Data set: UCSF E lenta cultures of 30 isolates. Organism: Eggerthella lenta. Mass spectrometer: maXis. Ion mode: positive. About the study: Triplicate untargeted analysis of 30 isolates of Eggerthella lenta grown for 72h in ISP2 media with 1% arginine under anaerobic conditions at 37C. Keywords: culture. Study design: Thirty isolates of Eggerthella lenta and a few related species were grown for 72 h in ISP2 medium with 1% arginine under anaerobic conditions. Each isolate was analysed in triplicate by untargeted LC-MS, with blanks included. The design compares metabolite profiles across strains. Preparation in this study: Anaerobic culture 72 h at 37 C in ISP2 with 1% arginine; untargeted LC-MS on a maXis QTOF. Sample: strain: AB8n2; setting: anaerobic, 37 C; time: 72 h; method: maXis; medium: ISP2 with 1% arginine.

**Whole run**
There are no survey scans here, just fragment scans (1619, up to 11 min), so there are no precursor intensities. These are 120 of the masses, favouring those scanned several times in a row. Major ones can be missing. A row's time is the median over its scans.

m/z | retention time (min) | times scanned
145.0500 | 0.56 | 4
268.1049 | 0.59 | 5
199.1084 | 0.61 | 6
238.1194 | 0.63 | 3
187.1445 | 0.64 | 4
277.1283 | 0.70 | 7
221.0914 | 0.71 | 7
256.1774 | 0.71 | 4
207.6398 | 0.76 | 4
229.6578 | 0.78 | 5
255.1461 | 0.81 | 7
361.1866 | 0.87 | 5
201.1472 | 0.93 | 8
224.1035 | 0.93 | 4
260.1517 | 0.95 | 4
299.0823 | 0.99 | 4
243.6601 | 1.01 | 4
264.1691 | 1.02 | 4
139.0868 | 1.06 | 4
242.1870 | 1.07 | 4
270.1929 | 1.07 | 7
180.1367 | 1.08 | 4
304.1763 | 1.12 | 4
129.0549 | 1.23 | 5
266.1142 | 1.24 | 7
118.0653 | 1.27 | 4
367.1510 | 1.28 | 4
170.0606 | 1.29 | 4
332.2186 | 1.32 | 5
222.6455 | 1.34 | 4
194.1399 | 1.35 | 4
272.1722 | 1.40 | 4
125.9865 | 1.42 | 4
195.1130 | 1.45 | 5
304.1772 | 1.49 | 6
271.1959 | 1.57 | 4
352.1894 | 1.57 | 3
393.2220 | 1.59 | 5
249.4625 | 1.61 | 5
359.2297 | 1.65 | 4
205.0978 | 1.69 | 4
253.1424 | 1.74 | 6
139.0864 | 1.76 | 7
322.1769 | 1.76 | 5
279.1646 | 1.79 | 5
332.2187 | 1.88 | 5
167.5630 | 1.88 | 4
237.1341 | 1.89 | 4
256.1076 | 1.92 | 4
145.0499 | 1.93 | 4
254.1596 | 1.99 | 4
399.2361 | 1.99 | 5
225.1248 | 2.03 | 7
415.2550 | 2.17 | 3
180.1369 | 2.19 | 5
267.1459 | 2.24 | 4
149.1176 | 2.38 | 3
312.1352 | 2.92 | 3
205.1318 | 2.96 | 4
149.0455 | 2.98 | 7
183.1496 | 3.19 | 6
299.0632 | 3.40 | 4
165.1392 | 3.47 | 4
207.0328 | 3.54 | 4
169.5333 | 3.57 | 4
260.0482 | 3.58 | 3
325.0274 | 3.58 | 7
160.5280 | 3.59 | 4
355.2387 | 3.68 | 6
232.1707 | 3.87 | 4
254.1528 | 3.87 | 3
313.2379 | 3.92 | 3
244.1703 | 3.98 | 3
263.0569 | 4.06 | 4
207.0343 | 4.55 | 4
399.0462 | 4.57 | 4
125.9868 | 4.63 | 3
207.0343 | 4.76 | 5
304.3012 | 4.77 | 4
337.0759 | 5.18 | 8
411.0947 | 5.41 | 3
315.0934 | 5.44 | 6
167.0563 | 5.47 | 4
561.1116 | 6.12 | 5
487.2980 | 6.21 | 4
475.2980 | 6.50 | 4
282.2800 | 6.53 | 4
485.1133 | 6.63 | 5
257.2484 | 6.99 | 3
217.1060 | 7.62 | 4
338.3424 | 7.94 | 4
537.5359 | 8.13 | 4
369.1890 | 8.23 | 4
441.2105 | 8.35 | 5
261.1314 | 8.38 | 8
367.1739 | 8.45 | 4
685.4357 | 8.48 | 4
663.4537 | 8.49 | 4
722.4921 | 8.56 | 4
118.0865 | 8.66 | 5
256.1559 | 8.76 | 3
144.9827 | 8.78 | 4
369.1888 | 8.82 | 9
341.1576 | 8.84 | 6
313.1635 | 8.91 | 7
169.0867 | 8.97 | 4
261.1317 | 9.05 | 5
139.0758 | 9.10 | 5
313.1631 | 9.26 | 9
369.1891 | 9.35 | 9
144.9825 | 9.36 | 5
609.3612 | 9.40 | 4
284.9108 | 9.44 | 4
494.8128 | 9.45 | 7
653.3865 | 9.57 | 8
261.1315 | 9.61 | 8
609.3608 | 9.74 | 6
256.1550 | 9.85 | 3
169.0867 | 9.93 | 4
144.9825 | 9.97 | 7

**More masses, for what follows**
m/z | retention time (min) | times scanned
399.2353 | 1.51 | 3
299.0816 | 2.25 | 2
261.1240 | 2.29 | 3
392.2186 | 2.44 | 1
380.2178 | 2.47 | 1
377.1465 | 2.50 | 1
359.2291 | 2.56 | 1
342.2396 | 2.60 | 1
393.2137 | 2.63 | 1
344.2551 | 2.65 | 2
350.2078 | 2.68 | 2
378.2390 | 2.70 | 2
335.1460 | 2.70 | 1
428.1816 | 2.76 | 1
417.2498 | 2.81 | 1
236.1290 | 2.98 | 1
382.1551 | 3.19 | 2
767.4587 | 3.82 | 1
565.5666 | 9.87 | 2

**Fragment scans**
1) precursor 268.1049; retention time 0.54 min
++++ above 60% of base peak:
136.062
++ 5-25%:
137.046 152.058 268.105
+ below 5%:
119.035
Adenosine, Nc1ncnc2c1ncn2C1OC(CO)C(O)C1O; C10H13N5O4, [M+H]+. No standard was run. Likely class: Purine nucleosides.
Possible structures for C10H13N5O4 [M+H]+ (probability):
  Adenosine, Nc1ncnc2c1ncn2C1OC(CO)C(O)C1O (92%)
  none of these (8%)
Annotated peaks:
  m/z 136.062 C5H6N5+ protonated adenine
  m/z 137.046 C5H5N4O+
  m/z 152.058 C5H6N5O+
  m/z 268.105 precursor

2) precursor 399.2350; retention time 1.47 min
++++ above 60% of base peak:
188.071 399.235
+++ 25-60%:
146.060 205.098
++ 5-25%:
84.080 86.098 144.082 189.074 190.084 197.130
[M+H]+ of C17H30N6O5; a weak lead is Pyroglutamylisoleucylarginine, CCC(C)C(NC(=O)C1CCC(=O)N1)C(=O)NC(CCCN=C(N)N)C(=O)O or something close to it.
Annotated peaks:
  m/z 144.082 C10H10N+
  m/z 146.060 C9H8NO+
  m/z 188.071 C11H10NO2+
  m/z 197.130 C10H17N2O2+
  m/z 205.098 C11H13N2O2+
  m/z 399.235 precursor

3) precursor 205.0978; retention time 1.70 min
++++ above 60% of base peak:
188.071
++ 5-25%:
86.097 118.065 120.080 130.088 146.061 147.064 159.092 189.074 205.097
C11H12N2O2, [M+H]+: Tryptophan or an isomer (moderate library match). NC(Cc1c[nH]c2ccccc12)C(=O)O The isomer O=C(O)CNCc1c[nH]c2ccccc12 fits about as well. (Organoheterocyclic compounds > Indoles and derivatives).
Annotated peaks:
  m/z 118.065 C8H8N+ (C3H5NO2 lost)
  m/z 146.061 C9H8NO+ (C2H5NO lost)
  m/z 159.092 C10H11N2+ (CH2O2 lost)
  m/z 188.071 C11H10NO2+ (NH3 lost)
  m/z 205.097 precursor

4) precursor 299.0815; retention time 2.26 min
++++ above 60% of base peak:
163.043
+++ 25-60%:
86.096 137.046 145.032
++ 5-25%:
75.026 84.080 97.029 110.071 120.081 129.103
Likely 5'-Methylthioinosine, CSCC1OC(n2cnc3c(=O)[nH]cnc32)C(O)C1O (C11H14N4O4S, [M+H]+).
Possible structures for C11H14N4O4S [M+H]+ (probability):
  5'-Methylthioinosine, CSCC1OC(n2cnc3c(=O)[nH]cnc32)C(O)C1O (75%)
  none of these (25%)
Annotated peaks:
  m/z 75.026 C3H7S+
  m/z 84.080 C5H10N+
  m/z 86.096 C5H12N+
  m/z 97.029 C5H5O2+
  m/z 110.071 C5H8N3+
  m/z 120.081 C8H10N+
  m/z 137.046 C5H5N4O+
  m/z 145.032 C6H9O2S+
  m/z 163.043 C6H11O3S+

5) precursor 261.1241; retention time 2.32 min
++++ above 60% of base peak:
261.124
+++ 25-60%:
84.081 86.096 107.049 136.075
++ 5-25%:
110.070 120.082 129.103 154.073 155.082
[M+H]+ of C14H16N2O3; a weak lead is cyclo(tyrosyl-prolyl), O=C1NC(Cc2ccc(O)cc2)C(=O)N2CCCC12 or something close to it. Likely class: Carboxylic acids and derivatives.
Annotated peaks:
  m/z 84.081 C5H10N+
  m/z 86.096 C5H12N+
  m/z 107.049 C7H7O+
  m/z 120.082 C8H10N+
  m/z 129.103 C6H13N2O+
  m/z 136.075 C8H10NO+
  m/z 154.073 C7H10N2O2+•
  m/z 155.082 C7H11N2O2+
  m/z 261.124 precursor

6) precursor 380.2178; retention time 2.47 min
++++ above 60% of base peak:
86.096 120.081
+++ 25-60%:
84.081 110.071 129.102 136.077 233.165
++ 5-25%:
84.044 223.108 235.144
[M+H]+ of C19H29N3O5; a weak lead is Leu-Phe-Thr, CC(C)CC(N)C(=O)NC(Cc1ccccc1)C(=O)NC(C(=O)O)C(C)O or something close to it.
Possible structures for C19H29N3O5 [M+H]+ (probability):
  Leu-Phe-Thr, CC(C)CC(N)C(=O)NC(Cc1ccccc1)C(=O)NC(C(=O)O)C(C)O (10%)
  none of these (90%)
Annotated peaks:
  m/z 84.044 C4H6NO+
  m/z 84.081 C5H10N+
  m/z 86.096 C5H12N+
  m/z 110.071 C5H8N3+
  m/z 120.081 C8H10N+
  m/z 129.102 C6H13N2O+
  m/z 136.077 C8H10NO+
  m/z 223.108 C11H15N2O3+
  m/z 233.165 C14H21N2O+
  m/z 235.144 C13H19N2O2+

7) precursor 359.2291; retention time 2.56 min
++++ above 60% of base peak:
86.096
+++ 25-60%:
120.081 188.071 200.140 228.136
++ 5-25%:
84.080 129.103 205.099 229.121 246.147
[M+H]+ of C16H30N4O5; a weak lead is Leu-Asn-Ile, CCC(C)C(NC(=O)C(CC(N)=O)NC(=O)C(N)CC(C)C)C(=O)O or something close to it.
Annotated peaks:
  m/z 84.080 C5H10N+
  m/z 86.096 C5H12N+
  m/z 120.081 C8H10N+
  m/z 129.103 C6H13N2O+
  m/z 188.071 C11H10NO2+
  m/z 200.140 C9H18N3O2+
  m/z 228.136 C10H18N3O3+
  m/z 229.121 C13H15N3O+•

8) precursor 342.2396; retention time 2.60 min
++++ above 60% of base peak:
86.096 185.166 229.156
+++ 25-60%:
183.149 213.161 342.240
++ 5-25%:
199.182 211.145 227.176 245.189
[M+H]+ of C17H31N3O4; a weak lead is diprotin A, CCC(C)C(N)C(=O)N1CCCC1C(=O)NC(C(=O)O)C(C)CC or something close to it. Likely class: Carboxylic acids and derivatives.
Possible structures for C17H31N3O4 [M+H]+ (probability):
  diprotin A, CCC(C)C(N)C(=O)N1CCCC1C(=O)NC(C(=O)O)C(C)CC (15%)
  none of these (85%)
Annotated peaks:
  m/z 86.096 C5H12N+
  m/z 183.149 C10H19N2O+
  m/z 185.166 C10H21N2O+
  m/z 199.182 C11H23N2O+
  m/z 211.145 C11H19N2O2+
  m/z 213.161 C11H21N2O2+
  m/z 227.176 C12H23N2O2+
  m/z 229.156 C11H21N2O3+
  m/z 245.189 C15H23N3+•
  m/z 342.240 precursor

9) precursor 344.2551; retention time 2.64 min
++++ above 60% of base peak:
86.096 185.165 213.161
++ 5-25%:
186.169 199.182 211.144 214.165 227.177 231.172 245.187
[M+H]+ of C17H33N3O4; a weak lead is Ile-Val-Leu, CCC(C)C(N)C(=O)NC(C(=O)NC(CC(C)C)C(=O)O)C(C)C or something close to it. Likely class: Polypeptides.
Annotated peaks:
  m/z 86.096 C5H12N+
  m/z 185.165 C10H21N2O+
  m/z 199.182 C11H23N2O+
  m/z 211.144 C11H19N2O2+
  m/z 213.161 C11H21N2O2+
  m/z 231.172 C11H23N2O3+
  m/z 245.187 C12H25N2O3+ (C5H9NO lost)

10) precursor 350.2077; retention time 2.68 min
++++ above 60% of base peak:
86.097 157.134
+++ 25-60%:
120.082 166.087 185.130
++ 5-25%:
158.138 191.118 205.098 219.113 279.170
[M+H]+ of C18H27N3O4; a weak lead is Ala-Leu-Phe, CC(C)CC(NC(=O)C(C)N)C(=O)NC(Cc1ccccc1)C(=O)O or something close to it. Likely class: Polypeptides.
Possible structures for C18H27N3O4 [M+H]+ (probability):
  Ala-Leu-Phe, CC(C)CC(NC(=O)C(C)N)C(=O)NC(Cc1ccccc1)C(=O)O (40%)
  Ala-Ile-Phe, CCC(C)C(NC(=O)C(C)N)C(=O)NC(Cc1ccccc1)C(=O)O (4%)
  Ala-Phe-Leu, CC(C)CC(NC(=O)C(Cc1ccccc1)NC(=O)C(C)N)C(=O)O (3%)
  none of these (53%)
Annotated peaks:
  m/z 86.097 C5H12N+
  m/z 120.082 C8H10N+
  m/z 157.134 C8H17N2O+
  m/z 166.087 C9H12NO2+
  m/z 185.130 C9H17N2O2+
  m/z 191.118 C11H15N2O+
  m/z 205.098 C11H13N2O2+
  m/z 219.113 C12H15N2O2+
  m/z 279.170 C15H23N2O3+ (C3H5NO lost)

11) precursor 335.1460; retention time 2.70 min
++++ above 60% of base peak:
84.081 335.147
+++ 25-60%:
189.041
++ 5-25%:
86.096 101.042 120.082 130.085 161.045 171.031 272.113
[M+H]+ of C14H26N2O3S2; best candidate, uncertain: Lipoyllysine, NC(CCCCNC(=O)CCCCC1CCSS1)C(=O)O. Likely class: Dithiolanes.
Possible structures for C14H26N2O3S2 [M+H]+ (probability):
  Lipoyllysine, NC(CCCCNC(=O)CCCCC1CCSS1)C(=O)O (56%)
  none of these (44%)
Annotated peaks:
  m/z 84.081 C5H10N+
  m/z 86.096 C5H12N+
  m/z 101.042 C5H9S+
  m/z 120.082 C8H10N+
  m/z 161.045 C7H13S2+
  m/z 171.031 C8H11S2+
  m/z 189.041 C8H13OS2+
  m/z 272.113 C13H22NOS2+ (CH5NO2 lost)
  m/z 335.147 precursor

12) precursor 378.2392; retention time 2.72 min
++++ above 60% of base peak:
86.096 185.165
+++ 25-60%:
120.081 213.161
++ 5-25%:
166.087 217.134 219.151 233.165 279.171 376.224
[M+H]+ of C20H31N3O4; a weak lead is Val-Leu-Phe, CC(C)CC(NC(=O)C(N)C(C)C)C(=O)NC(Cc1ccccc1)C(=O)O or something close to it.
Annotated peaks:
  m/z 86.096 C5H12N+
  m/z 120.081 C8H10N+
  m/z 166.087 C9H12NO2+
  m/z 185.165 C10H21N2O+
  m/z 213.161 C11H21N2O2+
  m/z 217.134 C13H17N2O+
  m/z 219.151 C13H19N2O+
  m/z 233.165 C14H21N2O+
  m/z 279.171 C15H23N2O3+ (C5H9NO lost)

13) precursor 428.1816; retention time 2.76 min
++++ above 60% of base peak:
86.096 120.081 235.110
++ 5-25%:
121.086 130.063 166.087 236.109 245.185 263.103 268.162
[M+H]+ of C22H25N3O6; a weak lead is Asp-Phe-Phe, NC(CC(=O)O)C(=O)NC(Cc1ccccc1)C(=O)NC(Cc1ccccc1)C(=O)O or something close to it.
Annotated peaks:
  m/z 86.096 C5H12N+
  m/z 120.081 C8H10N+
  m/z 166.087 C9H12NO2+
  m/z 235.110 C15H13N3+•
  m/z 263.103 C13H15N2O4+

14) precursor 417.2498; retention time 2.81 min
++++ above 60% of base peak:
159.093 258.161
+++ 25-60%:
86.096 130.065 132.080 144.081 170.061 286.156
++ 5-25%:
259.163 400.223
[M+H]+ of C22H32N4O4; a weak lead is CCC(C)C(NC(=O)C(NC(=O)C(N)Cc1c[nH]c2ccccc12)C(C)C)C(=O)O or something close to it.
Possible structures for C22H32N4O4 [M+H]+ (probability):
  CCC(C)C(NC(=O)C(NC(=O)C(N)Cc1c[nH]c2ccccc12)C(C)C)C(=O)O (37%)
  CC(C)CC(NC(=O)C(NC(=O)C(N)Cc1c[nH]c2ccccc12)C(C)C)C(=O)O (17%)
  none of these (46%)
Annotated peaks:
  m/z 86.096 C5H12N+
  m/z 130.065 C9H8N+
  m/z 132.080 C9H10N+
  m/z 144.081 C10H10N+
  m/z 159.093 C10H11N2+
  m/z 170.061 C11H8NO+
  m/z 258.161 C15H20N3O+
  m/z 286.156 C16H20N3O2+
  m/z 400.223 C22H30N3O4+ (NH3 lost)

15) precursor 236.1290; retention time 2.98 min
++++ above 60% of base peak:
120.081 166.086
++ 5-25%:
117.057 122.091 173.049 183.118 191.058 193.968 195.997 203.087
[M+H]+ of C13H17NO3; a weak lead is Phe-C4:0, CCCC(=O)NC(Cc1ccccc1)C(=O)O or something close to it. Likely class: Carboxylic acids and derivatives.
Possible structures for C13H17NO3 [M+H]+ (probability):
  Phe-C4:0, CCCC(=O)NC(Cc1ccccc1)C(=O)O (43%)
  2-(2-methylpropanoylamino)-3-phenylpropanoic acid, CC(C)C(=O)NC(Cc1ccccc1)C(=O)O (4%)
  none of these (53%)
Annotated peaks:
  m/z 120.081 C8H10N+
  m/z 166.086 C9H12NO2+ (C4H6O lost)

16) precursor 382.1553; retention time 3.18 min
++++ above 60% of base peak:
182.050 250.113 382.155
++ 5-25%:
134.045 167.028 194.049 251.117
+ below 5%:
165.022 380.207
Likely CSc1nc(NCC=C(C)C)c2ncn(C3OC(CO)C(O)C3O)c2n1 (C16H23N5O4S, [M+H]+). Likely class: Purine nucleosides.
Possible structures for C16H23N5O4S [M+H]+ (probability):
  CSc1nc(NCC=C(C)C)c2ncn(C3OC(CO)C(O)C3O)c2n1 (75%)
  none of these (25%)
Annotated peaks:
  m/z 134.045 C4H8NO4+
  m/z 167.028 C7H7N2OS+
  m/z 182.050 C6H8N5S+
  m/z 250.113 C11H16N5S+
  m/z 382.155 precursor

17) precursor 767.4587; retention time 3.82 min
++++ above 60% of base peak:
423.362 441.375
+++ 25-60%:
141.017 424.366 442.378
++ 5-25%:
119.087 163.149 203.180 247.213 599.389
[M+H]+ of C41H66O13; probably Soyasaponin IV, CC1(C)CC(O)C2(C)CCC3(C)C(=CCC4C5(C)CCC(OC6OC(C(=O)O)C(O)C(O)C6OC6OCC(O)C(O)C6O)C(C)(CO)C5CCC43C)C2C1 or a near isomer.
Possible structures for C41H66O13 [M+H]+ (probability):
  Soyasaponin IV, CC1(C)CC(O)C2(C)CCC3(C)C(=CCC4C5(C)CCC(OC6OC(C(=O)O)C(O)C(O)C6OC6OCC(O)C(O)C6O)C(C)(CO)C5CCC43C)C2C1 (17%)
  CC1(C)CC(O)C2(C)CCC3(C)C(=CCC4C5(C)CCC(OC6OC(C(=O)O)C(O)C(O)C6OC6OC(CO)C(O)C6O)C(C)(CO)C5CCC43C)C2C1 (3%)
  none of these (80%)
Annotated peaks:
  m/z 119.087 C9H11+
  m/z 163.149 C12H19+
  m/z 203.180 C15H23+
  m/z 423.362 C30H47O+
  m/z 441.375 C30H49O2+

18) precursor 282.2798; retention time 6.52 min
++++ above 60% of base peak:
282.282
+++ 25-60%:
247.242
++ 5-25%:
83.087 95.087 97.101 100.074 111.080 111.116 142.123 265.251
Probably FA 18:1 amide, C18H35NO, as [M+H]+.

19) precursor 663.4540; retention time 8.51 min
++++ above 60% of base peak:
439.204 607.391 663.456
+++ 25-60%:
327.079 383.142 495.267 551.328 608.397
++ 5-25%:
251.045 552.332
Level 3: C42H63O4P | [M+H]+ | Tris(2,4-di-tert-butylphenyl)phosphate or isomer | CC(C)(C)c1ccc(OP(=O)(Oc2ccc(C(C)(C)C)cc2C(C)(C)C)Oc2ccc(C(C)(C)C)cc2C(C)(C)C)c(C(C)(C)C)c1. Class: Organic acids and derivatives > Organic phosphoric acids and derivatives.
Annotated peaks:
  m/z 327.079 C18H16O4P+
  m/z 383.142 C22H24O4P+
  m/z 439.204 C26H32O4P+
  m/z 495.267 C30H40O4P+
  m/z 551.328 C34H48O4P+
  m/z 607.391 C38H56O4P+ (C4H8 lost)
  m/z 663.456 precursor

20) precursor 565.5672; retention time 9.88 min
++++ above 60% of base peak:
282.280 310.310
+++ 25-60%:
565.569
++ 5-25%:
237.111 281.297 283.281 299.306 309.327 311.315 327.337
[M+H]+ of C36H72N2O2; probably N-[2-(hexadecanoylamino)ethyl]octadecanamide, CCCCCCCCCCCCCCCCCC(=O)NCCNC(=O)CCCCCCCCCCCCCCC or a near isomer.
Annotated peaks:
  m/z 281.297 C18H37N2+
  m/z 282.280 C18H36NO+
  m/z 299.306 C18H39N2O+
  m/z 309.327 C20H41N2+
  m/z 310.310 C20H40NO+
  m/z 327.337 C20H43N2O+
  m/z 565.569 precursor

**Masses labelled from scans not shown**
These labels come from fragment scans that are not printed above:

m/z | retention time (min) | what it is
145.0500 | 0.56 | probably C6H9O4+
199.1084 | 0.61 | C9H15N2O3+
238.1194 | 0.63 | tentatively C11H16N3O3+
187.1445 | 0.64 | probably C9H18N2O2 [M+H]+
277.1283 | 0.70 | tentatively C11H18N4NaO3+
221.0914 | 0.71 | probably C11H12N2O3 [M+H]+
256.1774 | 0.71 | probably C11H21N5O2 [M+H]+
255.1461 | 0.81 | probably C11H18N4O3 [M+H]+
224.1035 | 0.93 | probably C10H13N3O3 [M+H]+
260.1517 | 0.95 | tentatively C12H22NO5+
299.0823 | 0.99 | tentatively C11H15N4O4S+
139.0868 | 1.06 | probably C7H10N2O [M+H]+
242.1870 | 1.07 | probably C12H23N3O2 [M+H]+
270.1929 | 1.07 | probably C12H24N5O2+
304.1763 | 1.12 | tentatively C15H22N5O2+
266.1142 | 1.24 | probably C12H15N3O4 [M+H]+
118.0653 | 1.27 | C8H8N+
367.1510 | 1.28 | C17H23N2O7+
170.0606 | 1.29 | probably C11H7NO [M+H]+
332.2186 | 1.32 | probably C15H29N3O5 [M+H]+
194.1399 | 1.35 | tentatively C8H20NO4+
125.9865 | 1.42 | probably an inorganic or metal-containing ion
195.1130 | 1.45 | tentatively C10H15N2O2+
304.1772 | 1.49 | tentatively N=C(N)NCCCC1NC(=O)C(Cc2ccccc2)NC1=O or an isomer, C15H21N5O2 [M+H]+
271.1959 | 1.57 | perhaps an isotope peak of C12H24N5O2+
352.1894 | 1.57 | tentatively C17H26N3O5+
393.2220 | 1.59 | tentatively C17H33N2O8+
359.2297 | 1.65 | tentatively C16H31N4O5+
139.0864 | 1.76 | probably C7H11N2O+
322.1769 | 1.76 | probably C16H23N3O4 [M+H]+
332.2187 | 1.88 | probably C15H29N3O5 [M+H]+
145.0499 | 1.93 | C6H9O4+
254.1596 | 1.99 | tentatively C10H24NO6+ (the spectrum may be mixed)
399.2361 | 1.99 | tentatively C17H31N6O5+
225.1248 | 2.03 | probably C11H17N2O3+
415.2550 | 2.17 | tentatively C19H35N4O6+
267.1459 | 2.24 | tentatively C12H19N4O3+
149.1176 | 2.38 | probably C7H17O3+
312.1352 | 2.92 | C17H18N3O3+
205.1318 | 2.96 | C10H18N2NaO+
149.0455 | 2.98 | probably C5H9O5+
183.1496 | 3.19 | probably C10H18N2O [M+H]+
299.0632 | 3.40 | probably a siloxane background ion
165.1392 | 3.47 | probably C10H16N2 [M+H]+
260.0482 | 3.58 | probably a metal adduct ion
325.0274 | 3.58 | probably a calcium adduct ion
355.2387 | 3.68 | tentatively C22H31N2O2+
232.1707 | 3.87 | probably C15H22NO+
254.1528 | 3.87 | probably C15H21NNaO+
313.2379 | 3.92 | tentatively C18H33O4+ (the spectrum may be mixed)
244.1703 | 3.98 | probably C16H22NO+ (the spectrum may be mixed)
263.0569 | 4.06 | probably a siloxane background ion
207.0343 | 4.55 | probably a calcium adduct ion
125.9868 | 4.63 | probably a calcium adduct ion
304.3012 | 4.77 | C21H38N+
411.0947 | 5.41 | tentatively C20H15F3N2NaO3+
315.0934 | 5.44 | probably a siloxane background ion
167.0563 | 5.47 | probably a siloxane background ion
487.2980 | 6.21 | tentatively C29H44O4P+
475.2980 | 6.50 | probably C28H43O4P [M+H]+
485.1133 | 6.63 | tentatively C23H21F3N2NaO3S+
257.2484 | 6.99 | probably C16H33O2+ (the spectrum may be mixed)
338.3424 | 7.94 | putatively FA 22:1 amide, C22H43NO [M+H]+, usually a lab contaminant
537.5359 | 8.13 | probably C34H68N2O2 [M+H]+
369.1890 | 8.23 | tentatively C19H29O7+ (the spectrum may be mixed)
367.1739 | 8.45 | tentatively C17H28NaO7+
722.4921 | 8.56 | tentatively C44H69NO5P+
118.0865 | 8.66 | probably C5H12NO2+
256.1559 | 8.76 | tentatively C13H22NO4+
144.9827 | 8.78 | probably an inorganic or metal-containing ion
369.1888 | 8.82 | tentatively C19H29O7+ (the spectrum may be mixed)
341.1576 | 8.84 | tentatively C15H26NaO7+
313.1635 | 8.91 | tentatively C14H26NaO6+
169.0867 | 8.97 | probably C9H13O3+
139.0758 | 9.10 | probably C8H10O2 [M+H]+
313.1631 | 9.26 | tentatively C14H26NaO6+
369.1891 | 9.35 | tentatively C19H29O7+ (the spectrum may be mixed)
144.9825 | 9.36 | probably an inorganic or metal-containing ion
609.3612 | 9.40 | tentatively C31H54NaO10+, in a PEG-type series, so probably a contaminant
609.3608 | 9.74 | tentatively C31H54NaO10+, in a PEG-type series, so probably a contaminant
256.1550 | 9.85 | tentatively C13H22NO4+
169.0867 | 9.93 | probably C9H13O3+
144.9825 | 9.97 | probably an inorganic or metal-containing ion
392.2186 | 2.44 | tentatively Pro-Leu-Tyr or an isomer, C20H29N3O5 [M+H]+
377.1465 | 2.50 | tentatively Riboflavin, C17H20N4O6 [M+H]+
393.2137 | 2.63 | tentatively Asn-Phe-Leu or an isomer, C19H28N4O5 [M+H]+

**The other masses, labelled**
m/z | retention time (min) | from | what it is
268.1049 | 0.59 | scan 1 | Adenosine, C10H13N5O4 [M+H]+
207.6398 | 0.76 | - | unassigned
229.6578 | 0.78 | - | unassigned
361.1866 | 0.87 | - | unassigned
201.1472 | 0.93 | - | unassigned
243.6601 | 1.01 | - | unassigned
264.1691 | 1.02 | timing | probably [M+Na]+ of the molecule that gives 242.1870 (C12H23N3O2)
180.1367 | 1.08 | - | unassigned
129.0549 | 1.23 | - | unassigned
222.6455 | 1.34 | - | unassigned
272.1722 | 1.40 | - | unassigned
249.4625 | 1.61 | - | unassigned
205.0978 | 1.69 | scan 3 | tentatively Tryptophan or an isomer, C11H12N2O2 [M+H]+
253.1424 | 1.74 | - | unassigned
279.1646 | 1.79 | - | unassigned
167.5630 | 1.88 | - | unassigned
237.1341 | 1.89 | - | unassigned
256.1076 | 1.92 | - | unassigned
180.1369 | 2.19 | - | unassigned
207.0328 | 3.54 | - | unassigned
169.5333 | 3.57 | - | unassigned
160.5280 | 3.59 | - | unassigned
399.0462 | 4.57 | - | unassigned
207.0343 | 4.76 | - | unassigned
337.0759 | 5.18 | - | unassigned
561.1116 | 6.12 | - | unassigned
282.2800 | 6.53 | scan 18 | likely FA 18:1 amide, C18H35NO [M+H]+, usually a lab contaminant
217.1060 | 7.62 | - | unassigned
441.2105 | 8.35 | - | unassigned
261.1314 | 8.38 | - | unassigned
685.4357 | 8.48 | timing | probably [M+Na]+ of the molecule that gives 663.4537 (tentatively Tris(2,4-di-tert-butylphenyl)phosphate or an isomer), usually a lab contaminant
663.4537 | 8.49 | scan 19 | tentatively Tris(2,4-di-tert-butylphenyl)phosphate or an isomer, C42H63O4P [M+H]+, usually a lab contaminant
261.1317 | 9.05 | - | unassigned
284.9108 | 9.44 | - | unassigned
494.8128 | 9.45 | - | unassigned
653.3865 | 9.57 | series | likely a PEG-type polymer or detergent, in a series with steps of C2H4O
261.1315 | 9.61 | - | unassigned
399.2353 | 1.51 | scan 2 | tentatively Pyroglutamylisoleucylarginine or an isomer, C17H30N6O5 [M+H]+
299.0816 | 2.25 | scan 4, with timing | likely 5'-Methylthioinosine, C11H14N4O4S [M+H]+, though it may just be [M+K]+ of the molecule that gives 261.1240 (tentatively cyclo(tyrosyl-prolyl) or an isomer)
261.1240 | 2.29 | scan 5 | tentatively cyclo(tyrosyl-prolyl) or an isomer, C14H16N2O3 [M+H]+
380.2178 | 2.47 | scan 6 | tentatively Leu-Phe-Thr or an isomer, C19H29N3O5 [M+H]+
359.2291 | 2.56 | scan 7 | tentatively Leu-Asn-Ile or an isomer, C16H30N4O5 [M+H]+
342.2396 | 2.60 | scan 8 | tentatively diprotin A or an isomer, C17H31N3O4 [M+H]+
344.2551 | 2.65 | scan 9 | tentatively Ile-Val-Leu or an isomer, C17H33N3O4 [M+H]+
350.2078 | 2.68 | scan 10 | tentatively Ala-Leu-Phe or an isomer, C18H27N3O4 [M+H]+
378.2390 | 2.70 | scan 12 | tentatively Val-Leu-Phe or an isomer, C20H31N3O4 [M+H]+
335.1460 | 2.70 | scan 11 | tentatively Lipoyllysine, C14H26N2O3S2 [M+H]+
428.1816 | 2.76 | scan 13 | tentatively Asp-Phe-Phe or an isomer, C22H25N3O6 [M+H]+
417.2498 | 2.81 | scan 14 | tentatively CCC(C)C(NC(=O)C(NC(=O)C(N)Cc1c[nH]c2ccccc12)C(C)C)C(=O)O or an isomer, C22H32N4O4 [M+H]+
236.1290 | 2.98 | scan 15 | tentatively Phe-C4:0 or an isomer, C13H17NO3 [M+H]+
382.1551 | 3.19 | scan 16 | likely CSc1nc(NCC=C(C)C)c2ncn(C3OC(CO)C(O)C3O)c2n1, C16H23N5O4S [M+H]+
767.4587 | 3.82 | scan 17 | likely Soyasaponin IV or an isomer, C41H66O13 [M+H]+
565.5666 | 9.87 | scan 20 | likely N-[2-(hexadecanoylamino)ethyl]octadecanamide or an isomer, C36H72N2O2 [M+H]+, usually a lab contaminant

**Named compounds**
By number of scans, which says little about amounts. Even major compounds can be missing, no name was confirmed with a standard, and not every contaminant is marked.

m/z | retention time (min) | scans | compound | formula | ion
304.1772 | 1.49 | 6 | tentatively N=C(N)NCCCC1NC(=O)C(Cc2ccccc2)NC1=O or an isomer | C15H21N5O2 | [M+H]+
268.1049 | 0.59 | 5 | Adenosine | C10H13N5O4 | [M+H]+
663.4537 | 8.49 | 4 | tentatively Tris(2,4-di-tert-butylphenyl)phosphate or an isomer, usually a lab contaminant | C42H63O4P | [M+H]+
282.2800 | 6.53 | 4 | likely FA 18:1 amide, usually a lab contaminant | C18H35NO | [M+H]+
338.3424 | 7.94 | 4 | putatively FA 22:1 amide, usually a lab contaminant | C22H43NO | [M+H]+
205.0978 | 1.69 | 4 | tentatively Tryptophan or an isomer | C11H12N2O2 | [M+H]+
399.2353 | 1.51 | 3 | tentatively Pyroglutamylisoleucylarginine or an isomer | C17H30N6O5 | [M+H]+
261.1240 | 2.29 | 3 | tentatively cyclo(tyrosyl-prolyl) or an isomer | C14H16N2O3 | [M+H]+
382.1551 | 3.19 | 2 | likely CSc1nc(NCC=C(C)C)c2ncn(C3OC(CO)C(O)C3O)c2n1 | C16H23N5O4S | [M+H]+
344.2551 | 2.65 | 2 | tentatively Ile-Val-Leu or an isomer | C17H33N3O4 | [M+H]+
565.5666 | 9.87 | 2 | likely N-[2-(hexadecanoylamino)ethyl]octadecanamide or an isomer, usually a lab contaminant | C36H72N2O2 | [M+H]+
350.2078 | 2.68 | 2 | tentatively Ala-Leu-Phe or an isomer | C18H27N3O4 | [M+H]+
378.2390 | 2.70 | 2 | tentatively Val-Leu-Phe or an isomer | C20H31N3O4 | [M+H]+
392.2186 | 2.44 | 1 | tentatively Pro-Leu-Tyr or an isomer | C20H29N3O5 | [M+H]+
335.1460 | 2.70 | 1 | tentatively Lipoyllysine | C14H26N2O3S2 | [M+H]+
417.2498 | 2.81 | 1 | tentatively CCC(C)C(NC(=O)C(NC(=O)C(N)Cc1c[nH]c2ccccc12)C(C)C)C(=O)O or an isomer | C22H32N4O4 | [M+H]+
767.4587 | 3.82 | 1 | likely Soyasaponin IV or an isomer | C41H66O13 | [M+H]+
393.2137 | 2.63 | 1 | tentatively Asn-Phe-Leu or an isomer | C19H28N4O5 | [M+H]+
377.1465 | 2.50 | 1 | tentatively Riboflavin | C17H20N4O6 | [M+H]+
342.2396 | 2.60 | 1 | tentatively diprotin A or an isomer | C17H31N3O4 | [M+H]+
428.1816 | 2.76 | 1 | tentatively Asp-Phe-Phe or an isomer | C22H25N3O6 | [M+H]+
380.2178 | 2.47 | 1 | tentatively Leu-Phe-Thr or an isomer | C19H29N3O5 | [M+H]+
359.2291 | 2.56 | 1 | tentatively Leu-Asn-Ile or an isomer | C16H30N4O5 | [M+H]+
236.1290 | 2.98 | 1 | tentatively Phe-C4:0 or an isomer | C13H17NO3 | [M+H]+